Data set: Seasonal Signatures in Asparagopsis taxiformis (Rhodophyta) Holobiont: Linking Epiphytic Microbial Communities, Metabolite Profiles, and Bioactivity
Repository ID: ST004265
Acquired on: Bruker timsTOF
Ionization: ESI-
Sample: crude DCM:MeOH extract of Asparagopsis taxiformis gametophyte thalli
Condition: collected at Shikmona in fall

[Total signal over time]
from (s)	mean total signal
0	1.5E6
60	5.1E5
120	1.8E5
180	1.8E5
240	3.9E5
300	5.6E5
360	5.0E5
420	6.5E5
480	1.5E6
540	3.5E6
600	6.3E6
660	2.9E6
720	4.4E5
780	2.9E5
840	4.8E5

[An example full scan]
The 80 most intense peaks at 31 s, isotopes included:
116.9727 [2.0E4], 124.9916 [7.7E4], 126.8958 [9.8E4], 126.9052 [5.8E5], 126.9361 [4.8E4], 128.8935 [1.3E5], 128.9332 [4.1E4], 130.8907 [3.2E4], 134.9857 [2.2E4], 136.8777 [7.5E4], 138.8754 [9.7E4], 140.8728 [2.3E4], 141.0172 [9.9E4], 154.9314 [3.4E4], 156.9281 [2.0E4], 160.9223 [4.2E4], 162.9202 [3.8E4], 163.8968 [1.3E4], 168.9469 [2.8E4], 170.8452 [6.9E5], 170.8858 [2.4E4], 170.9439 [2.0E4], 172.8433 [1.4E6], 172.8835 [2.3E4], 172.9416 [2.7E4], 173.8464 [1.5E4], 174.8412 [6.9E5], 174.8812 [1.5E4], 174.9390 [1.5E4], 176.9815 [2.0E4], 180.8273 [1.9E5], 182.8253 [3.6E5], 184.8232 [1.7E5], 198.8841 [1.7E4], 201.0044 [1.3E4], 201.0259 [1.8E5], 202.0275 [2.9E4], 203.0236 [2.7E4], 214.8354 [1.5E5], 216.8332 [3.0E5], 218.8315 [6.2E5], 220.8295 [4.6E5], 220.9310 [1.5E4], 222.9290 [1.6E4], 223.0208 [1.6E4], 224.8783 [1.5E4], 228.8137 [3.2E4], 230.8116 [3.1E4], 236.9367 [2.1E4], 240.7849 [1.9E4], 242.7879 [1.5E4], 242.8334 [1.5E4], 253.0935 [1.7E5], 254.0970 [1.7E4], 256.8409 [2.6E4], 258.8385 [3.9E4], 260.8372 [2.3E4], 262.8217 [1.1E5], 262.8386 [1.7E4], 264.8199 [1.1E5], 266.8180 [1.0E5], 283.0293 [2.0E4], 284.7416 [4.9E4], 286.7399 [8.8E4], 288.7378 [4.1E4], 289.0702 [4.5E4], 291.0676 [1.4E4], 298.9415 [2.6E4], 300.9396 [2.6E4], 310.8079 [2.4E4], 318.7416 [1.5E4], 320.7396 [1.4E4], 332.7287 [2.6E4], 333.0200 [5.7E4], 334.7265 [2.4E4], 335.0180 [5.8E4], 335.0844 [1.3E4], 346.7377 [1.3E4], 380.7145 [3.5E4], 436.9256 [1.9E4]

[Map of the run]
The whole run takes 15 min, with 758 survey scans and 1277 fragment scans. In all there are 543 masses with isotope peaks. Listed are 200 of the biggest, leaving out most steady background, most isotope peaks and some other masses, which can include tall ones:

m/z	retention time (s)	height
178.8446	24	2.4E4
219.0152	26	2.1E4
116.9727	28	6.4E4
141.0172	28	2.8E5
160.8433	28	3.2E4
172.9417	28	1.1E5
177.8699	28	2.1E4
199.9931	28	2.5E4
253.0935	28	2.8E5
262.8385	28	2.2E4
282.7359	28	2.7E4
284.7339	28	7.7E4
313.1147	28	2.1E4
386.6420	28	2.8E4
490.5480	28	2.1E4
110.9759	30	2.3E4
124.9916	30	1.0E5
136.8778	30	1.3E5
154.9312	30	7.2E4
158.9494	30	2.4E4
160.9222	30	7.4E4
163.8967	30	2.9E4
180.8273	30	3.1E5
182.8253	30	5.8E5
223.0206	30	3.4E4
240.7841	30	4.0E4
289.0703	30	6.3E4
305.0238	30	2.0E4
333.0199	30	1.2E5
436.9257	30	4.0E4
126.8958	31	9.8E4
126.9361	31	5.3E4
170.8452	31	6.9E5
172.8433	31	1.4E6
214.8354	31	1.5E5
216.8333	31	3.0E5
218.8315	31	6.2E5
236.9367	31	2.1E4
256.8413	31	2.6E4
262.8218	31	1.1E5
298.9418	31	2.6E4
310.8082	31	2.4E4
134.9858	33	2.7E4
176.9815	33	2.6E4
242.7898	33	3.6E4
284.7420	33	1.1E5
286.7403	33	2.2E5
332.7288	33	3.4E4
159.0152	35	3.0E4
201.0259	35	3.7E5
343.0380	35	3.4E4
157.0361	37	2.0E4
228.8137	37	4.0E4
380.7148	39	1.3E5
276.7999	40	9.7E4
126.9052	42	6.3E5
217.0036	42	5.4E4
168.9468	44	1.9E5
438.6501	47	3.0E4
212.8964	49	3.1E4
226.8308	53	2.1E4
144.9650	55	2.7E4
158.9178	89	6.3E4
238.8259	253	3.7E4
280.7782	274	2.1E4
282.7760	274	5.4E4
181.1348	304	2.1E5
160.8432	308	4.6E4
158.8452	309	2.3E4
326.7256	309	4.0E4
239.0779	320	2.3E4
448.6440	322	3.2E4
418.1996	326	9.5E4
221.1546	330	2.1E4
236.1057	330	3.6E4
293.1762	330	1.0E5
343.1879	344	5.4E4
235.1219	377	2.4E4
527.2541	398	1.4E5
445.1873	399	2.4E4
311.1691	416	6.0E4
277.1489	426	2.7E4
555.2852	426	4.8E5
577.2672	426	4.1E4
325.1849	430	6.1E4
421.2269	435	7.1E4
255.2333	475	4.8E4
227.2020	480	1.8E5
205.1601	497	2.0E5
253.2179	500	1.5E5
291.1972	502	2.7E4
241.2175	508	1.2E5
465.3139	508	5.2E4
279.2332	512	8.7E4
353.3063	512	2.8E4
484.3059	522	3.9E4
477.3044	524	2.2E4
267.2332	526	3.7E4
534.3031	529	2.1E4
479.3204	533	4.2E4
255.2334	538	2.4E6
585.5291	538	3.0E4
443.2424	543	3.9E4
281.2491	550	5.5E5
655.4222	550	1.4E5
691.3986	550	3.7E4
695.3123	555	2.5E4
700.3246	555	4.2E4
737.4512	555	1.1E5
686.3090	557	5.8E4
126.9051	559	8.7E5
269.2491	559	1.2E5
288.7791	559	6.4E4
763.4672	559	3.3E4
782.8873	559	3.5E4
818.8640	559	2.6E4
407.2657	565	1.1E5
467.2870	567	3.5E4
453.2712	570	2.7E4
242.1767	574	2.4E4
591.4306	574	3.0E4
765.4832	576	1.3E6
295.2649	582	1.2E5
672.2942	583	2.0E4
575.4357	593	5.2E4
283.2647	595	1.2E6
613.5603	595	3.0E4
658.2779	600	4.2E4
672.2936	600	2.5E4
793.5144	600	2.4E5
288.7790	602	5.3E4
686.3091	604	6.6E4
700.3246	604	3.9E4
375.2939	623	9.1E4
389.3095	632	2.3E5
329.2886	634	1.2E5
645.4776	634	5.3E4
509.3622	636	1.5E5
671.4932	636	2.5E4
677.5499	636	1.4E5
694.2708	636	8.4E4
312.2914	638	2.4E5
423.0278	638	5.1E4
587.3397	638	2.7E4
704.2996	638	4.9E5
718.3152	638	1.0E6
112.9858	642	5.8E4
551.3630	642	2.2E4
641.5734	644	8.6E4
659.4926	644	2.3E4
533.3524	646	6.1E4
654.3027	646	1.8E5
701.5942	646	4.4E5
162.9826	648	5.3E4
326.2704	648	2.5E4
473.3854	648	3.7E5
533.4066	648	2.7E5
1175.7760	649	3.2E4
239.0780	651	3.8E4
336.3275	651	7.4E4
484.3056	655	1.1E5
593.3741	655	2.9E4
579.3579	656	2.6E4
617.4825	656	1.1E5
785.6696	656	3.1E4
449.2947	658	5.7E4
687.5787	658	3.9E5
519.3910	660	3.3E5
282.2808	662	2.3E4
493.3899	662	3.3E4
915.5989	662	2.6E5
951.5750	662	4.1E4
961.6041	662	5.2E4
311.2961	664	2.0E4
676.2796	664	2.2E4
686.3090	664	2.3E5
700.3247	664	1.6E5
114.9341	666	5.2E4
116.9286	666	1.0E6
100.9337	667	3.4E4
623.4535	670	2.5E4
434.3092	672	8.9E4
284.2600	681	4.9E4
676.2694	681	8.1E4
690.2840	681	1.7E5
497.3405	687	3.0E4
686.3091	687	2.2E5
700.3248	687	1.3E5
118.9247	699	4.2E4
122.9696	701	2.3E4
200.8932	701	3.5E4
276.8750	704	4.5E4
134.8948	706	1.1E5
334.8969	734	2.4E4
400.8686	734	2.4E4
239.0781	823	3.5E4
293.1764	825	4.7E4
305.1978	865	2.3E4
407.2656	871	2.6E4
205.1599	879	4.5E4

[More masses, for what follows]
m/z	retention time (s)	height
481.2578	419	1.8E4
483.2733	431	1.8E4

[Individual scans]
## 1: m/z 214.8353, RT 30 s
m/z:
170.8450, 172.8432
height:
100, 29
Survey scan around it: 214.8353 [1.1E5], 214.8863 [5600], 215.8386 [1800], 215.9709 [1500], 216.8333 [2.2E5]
[M-H]- of C2H2Br2O2, probably Dibromoacetic acid, O=C(O)C(Br)Br. Likely class: Carboxylic acids and derivatives.
Possible structures for C2H2Br2O2 [M-H]- (probability):
Dibromoacetic acid, O=C(O)C(Br)Br: 81%
something else: 19%
Peaks:
170.8450 CHBr2- loss of CO2

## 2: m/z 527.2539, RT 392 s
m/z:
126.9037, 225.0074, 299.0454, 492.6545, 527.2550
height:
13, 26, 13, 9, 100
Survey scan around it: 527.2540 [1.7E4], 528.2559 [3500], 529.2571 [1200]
[M-H]- of SQMG 14:0, C23H44O11S.
Peaks:
527.2550 precursor
299.0454 C9H15O9S-
225.0074 C6H9O7S-

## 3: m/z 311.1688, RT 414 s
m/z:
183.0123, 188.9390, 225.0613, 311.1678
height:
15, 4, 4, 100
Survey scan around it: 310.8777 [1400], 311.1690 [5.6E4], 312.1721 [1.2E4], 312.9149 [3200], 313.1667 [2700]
C17H27O3S-; most likely C17H28O3S as [M-H]-. No structure assigned. Likely class: Benzene and substituted derivatives.
Possible structures for C17H28O3S [M-H]- (probability):
4-undecylbenzenesulfonic acid, CCCCCCCCCCCc1ccc(S(=O)(=O)O)cc1: 28%
C11-LAS, CCCCCCC(CCCC)c1ccc(S(=O)(=O)O)cc1: 13%
4-undecan-3-ylbenzenesulfonic acid, CCCCCCCCC(CC)c1ccc(S(=O)(=O)O)cc1: 10%
4-undecan-2-ylbenzenesulfonic acid, CCCCCCCCCC(C)c1ccc(S(=O)(=O)O)cc1: 4%
something else: 45%
Peaks:
311.1678 precursor
183.0123 C8H7O3S- loss of C9H20

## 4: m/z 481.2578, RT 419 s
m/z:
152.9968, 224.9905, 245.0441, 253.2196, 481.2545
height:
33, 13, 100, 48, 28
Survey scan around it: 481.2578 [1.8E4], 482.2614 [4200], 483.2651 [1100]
Likely the lipid LPG 16:1 (C22H43O9P, [M-H]-). This scan alone may not settle the call.
Peaks:
481.2545 precursor
245.0441 C6H14O8P-
152.9968 C3H6O5P-

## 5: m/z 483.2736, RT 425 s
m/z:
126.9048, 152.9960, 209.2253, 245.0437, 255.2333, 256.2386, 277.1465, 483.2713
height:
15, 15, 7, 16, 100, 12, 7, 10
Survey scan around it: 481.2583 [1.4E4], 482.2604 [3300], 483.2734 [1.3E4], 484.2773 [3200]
Lipid: LPG 16:0 (C22H45O9P, [M-H]-).
Peaks:
483.2713 precursor
255.2333 C16H31O2-
245.0437 C6H14O8P-
152.9960 C3H6O5P-

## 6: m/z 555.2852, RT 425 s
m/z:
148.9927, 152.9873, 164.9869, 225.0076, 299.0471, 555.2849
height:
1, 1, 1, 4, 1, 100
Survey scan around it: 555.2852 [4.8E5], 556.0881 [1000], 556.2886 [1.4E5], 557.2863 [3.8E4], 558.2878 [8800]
C25H47O11S-; most likely C25H48O11S as [M-H]-. No structure assigned. Likely class: Glycerolipids.
Peaks:
555.2849 precursor
225.0076 C6H9O7S-
164.9869 C4H5O5S-
152.9873 C3H5O5S-

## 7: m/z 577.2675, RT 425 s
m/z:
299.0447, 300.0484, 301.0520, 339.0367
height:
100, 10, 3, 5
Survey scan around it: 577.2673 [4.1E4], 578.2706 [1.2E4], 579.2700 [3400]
Comes out with scan 6, and together they fit one molecule, C25H48O11S, as [M-H]- there and [M+Na-2H]- here. Tentatively the lipid SQMG 16:0 (C25H48O11S, [M+Na-2H]-). Another ion of the same compound would help confirm this.
Peaks:
339.0367 C9H16NaO10S-
299.0447 C9H15O9S-

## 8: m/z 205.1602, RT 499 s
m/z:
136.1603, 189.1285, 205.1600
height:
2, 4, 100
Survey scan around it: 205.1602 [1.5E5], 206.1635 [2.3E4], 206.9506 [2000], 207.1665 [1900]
C14H21O-; most likely C14H22O as [M-H]-. No structure assigned. This scan alone may not settle the call.
Possible structures for C14H22O [M-H]- (probability):
2,4-di-tert-Butylphenol, CC(C)(C)c1ccc(O)c(C(C)(C)C)c1: 9%
2,6-Di-tert-butylphenol, CC(C)(C)c1cccc(C(C)(C)C)c1O: 6%
2,5-Di-tert-butylphenol, CC(C)(C)c1ccc(C(C)(C)C)c(O)c1: 5%
3,5-Di-tert-butylphenol, CC(C)(C)c1cc(O)cc(C(C)(C)C)c1: 4%
something else: 76%
Peaks:
205.1600 precursor
189.1285 C13H17O- loss of CH4

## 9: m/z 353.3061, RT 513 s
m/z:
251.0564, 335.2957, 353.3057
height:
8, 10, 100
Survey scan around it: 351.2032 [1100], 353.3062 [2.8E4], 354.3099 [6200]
C22H41O3-; most likely C22H42O3 as [M-H]-. No structure assigned. Likely class: Fatty Acyls. This scan alone may not settle the call.
Peaks:
353.3057 precursor
335.2957 C22H39O2- loss of H2O

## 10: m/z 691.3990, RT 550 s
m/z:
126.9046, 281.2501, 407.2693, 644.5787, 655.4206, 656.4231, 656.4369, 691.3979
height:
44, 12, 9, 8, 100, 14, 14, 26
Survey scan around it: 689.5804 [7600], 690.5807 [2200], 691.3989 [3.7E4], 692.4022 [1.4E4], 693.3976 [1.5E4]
C39H60ClO8-; most likely C39H60O8 as [M+Cl]-. No structure assigned. Likely class: Benzene and substituted derivatives. Another ion of the same compound would help confirm this.
Peaks:
691.3979 precursor
655.4206 C39H59O8- loss of HCl

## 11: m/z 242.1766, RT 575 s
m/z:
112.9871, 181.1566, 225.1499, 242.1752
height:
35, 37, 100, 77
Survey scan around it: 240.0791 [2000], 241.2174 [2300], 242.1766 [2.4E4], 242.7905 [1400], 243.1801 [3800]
C13H24NO3-; most likely C13H25NO3 as [M-H]-. No structure assigned. Likely class: Fatty Acyls.
Possible structures for C13H25NO3 [M-H]- (probability):
13-amino-13-oxotridecanoic acid, NC(=O)CCCCCCCCCCCC(=O)O (in silico): 18%
something else: 82%
Peaks:
242.1752 precursor
225.1499 C13H21O3- loss of NH3

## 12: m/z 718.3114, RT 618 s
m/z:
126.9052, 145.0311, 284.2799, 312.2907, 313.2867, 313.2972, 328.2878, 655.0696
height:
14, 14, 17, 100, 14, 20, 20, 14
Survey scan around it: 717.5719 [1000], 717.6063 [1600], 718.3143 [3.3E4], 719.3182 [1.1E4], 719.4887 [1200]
Ion C35H41FN9O7-; neutral C35H42FN9O7, RDBE 19; structure open.
Peaks:
145.0311 C6H6FO3-

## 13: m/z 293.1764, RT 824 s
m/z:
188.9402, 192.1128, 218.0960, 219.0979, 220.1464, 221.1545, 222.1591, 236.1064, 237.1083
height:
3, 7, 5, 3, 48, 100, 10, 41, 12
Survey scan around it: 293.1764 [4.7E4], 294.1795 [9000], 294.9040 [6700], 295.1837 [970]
[M-H]- of C17H26O4; a weak lead is CC(C)(C)C1=CC(O)(CCC(=O)O)C=C(C(C)(C)C)C1=O or something close to it.
Possible structures for C17H26O4 [M-H]- (probability):
CC(C)(C)C1=CC(O)(CCC(=O)O)C=C(C(C)(C)C)C1=O: 34%
2-(3,5-ditert-butyl-4-hydroxyphenoxy)propanoic acid, CC(Oc1cc(C(C)(C)C)c(O)c(C(C)(C)C)c1)C(=O)O: 10%
something else: 56%
Peaks:
236.1064 C13H16O4-•
221.1545 C14H21O2- loss of C3H4O2
220.1464 C14H20O2-•

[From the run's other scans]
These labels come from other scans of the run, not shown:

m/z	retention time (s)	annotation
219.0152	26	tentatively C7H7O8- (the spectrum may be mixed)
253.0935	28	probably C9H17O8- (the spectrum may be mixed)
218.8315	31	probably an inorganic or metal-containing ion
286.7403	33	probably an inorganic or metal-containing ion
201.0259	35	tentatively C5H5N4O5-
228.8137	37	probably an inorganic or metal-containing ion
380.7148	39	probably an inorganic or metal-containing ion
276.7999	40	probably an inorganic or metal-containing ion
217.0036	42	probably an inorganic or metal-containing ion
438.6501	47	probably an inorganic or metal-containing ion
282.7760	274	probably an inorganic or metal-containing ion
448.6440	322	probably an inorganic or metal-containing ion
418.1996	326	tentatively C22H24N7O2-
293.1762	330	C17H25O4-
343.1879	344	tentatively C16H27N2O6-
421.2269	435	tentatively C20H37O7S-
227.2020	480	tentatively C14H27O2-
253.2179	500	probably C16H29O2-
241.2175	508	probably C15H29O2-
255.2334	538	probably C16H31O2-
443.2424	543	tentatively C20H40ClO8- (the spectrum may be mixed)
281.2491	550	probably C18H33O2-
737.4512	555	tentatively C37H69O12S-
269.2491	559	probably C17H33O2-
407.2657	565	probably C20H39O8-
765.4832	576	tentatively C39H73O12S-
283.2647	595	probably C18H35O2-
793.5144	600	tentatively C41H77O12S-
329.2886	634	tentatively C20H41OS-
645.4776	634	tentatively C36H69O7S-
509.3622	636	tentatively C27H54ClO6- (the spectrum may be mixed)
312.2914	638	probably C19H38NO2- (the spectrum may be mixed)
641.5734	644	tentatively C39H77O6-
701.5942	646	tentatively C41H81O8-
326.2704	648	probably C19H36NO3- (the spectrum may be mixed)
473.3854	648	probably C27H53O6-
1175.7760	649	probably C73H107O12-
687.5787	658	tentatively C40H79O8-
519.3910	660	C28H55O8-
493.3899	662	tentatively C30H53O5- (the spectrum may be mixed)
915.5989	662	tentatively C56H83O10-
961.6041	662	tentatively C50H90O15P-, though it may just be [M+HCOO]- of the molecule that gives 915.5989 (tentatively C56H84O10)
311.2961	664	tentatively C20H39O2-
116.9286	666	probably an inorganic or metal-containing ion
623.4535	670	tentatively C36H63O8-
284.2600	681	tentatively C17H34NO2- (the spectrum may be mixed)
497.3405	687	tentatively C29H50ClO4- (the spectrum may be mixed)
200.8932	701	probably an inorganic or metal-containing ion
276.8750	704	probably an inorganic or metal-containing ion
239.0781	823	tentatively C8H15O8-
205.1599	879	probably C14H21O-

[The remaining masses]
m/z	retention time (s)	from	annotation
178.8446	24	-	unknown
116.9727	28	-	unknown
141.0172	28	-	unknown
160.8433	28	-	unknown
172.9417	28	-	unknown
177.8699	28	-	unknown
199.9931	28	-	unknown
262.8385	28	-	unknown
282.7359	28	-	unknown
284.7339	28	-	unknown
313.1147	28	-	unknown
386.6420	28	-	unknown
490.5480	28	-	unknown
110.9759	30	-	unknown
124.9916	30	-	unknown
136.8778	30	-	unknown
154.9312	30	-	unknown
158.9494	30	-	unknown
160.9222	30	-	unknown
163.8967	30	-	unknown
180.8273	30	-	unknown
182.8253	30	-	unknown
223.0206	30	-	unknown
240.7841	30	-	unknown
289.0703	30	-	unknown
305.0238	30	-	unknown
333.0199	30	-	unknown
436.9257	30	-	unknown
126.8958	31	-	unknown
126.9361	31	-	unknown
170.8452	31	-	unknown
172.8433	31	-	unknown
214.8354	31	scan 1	likely Dibromoacetic acid, C2H2Br2O2 [M-H]-
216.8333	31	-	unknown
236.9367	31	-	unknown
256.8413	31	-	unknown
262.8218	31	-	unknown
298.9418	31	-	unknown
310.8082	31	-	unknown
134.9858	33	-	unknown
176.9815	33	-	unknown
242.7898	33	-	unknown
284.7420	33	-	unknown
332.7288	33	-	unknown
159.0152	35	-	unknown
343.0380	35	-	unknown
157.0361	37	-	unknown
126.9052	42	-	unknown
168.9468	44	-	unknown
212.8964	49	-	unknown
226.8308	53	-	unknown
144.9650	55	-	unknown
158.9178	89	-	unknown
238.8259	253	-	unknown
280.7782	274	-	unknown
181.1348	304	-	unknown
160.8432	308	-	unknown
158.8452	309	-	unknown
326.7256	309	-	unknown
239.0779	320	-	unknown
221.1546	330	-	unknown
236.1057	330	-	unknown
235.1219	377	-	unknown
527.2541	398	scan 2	SQMG 14:0, C23H44O11S [M-H]-
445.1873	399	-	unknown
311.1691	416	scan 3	probably C17H28O3S [M-H]-
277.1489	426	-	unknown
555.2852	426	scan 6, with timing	probably [M-H]- of the molecule that gives 577.2672 (tentatively SQMG 16:0)
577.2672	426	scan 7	tentatively SQMG 16:0, C25H48O11S [M+Na-2H]-
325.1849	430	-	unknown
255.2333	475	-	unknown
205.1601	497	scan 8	probably C14H22O [M-H]-
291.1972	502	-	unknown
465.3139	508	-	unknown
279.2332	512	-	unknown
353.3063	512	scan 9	probably C22H42O3 [M-H]-
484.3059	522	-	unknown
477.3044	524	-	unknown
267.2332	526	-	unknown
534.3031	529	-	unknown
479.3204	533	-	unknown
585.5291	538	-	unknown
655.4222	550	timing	probably [M-H]- of the molecule that gives 691.3986 (C39H60O8)
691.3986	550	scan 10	probably C39H60O8 [M+Cl]-
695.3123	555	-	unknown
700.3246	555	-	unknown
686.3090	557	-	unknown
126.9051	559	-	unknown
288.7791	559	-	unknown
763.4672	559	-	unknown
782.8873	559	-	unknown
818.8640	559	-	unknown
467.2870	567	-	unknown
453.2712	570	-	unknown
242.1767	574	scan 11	probably C13H25NO3 [M-H]-
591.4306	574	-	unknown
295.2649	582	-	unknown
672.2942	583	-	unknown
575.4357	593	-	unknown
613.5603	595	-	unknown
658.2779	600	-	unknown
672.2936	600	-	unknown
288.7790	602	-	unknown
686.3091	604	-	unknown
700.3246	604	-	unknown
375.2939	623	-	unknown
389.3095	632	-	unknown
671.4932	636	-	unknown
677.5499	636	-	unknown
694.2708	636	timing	probably [M+Cl]- of the molecule that gives 718.3152 (C33H38FN9O5)
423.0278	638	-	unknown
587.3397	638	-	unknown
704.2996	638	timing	probably [M+HCOO]- of the molecule that gives 718.3152 (C33H38FN9O5)
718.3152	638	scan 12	C35H41FN9O7-, which with 704.2996 and 694.2708 fits [M+CH3COO]- of C33H38FN9O5
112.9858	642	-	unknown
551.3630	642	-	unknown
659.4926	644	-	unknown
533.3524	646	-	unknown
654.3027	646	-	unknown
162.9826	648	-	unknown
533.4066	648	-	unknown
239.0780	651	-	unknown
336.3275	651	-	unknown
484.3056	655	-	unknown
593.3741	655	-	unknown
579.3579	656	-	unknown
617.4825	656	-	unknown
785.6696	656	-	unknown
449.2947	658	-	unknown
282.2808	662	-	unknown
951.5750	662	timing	probably [M+Cl]- of the molecule that gives 915.5989 (tentatively C56H84O10)
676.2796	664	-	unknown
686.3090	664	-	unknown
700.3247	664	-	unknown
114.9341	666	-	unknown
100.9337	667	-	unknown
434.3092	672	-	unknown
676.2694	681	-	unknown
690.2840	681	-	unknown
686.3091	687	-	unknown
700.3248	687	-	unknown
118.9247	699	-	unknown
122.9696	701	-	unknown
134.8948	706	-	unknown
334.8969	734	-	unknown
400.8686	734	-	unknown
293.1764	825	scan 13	tentatively CC(C)(C)C1=CC(O)(CCC(=O)O)C=C(C(C)(C)C)C1=O or an isomer, C17H26O4 [M-H]-, usually a lab contaminant
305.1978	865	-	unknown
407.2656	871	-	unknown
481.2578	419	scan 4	likely LPG 16:1, C22H43O9P [M-H]-
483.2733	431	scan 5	LPG 16:0, C22H45O9P [M-H]-

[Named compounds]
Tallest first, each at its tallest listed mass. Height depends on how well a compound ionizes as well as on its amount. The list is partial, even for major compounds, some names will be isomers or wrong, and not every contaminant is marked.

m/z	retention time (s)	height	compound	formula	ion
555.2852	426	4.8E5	tentatively SQMG 16:0	C25H48O11S	probably [M-H]-
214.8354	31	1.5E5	likely Dibromoacetic acid	C2H2Br2O2	[M-H]-
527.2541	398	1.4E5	SQMG 14:0	C23H44O11S	[M-H]-
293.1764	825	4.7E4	tentatively CC(C)(C)C1=CC(O)(CCC(=O)O)C=C(C(C)(C)C)C1=O or an isomer, usually a lab contaminant	C17H26O4	[M-H]-
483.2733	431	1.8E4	LPG 16:0	C22H45O9P	[M-H]-
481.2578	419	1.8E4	likely LPG 16:1	C22H43O9P	[M-H]-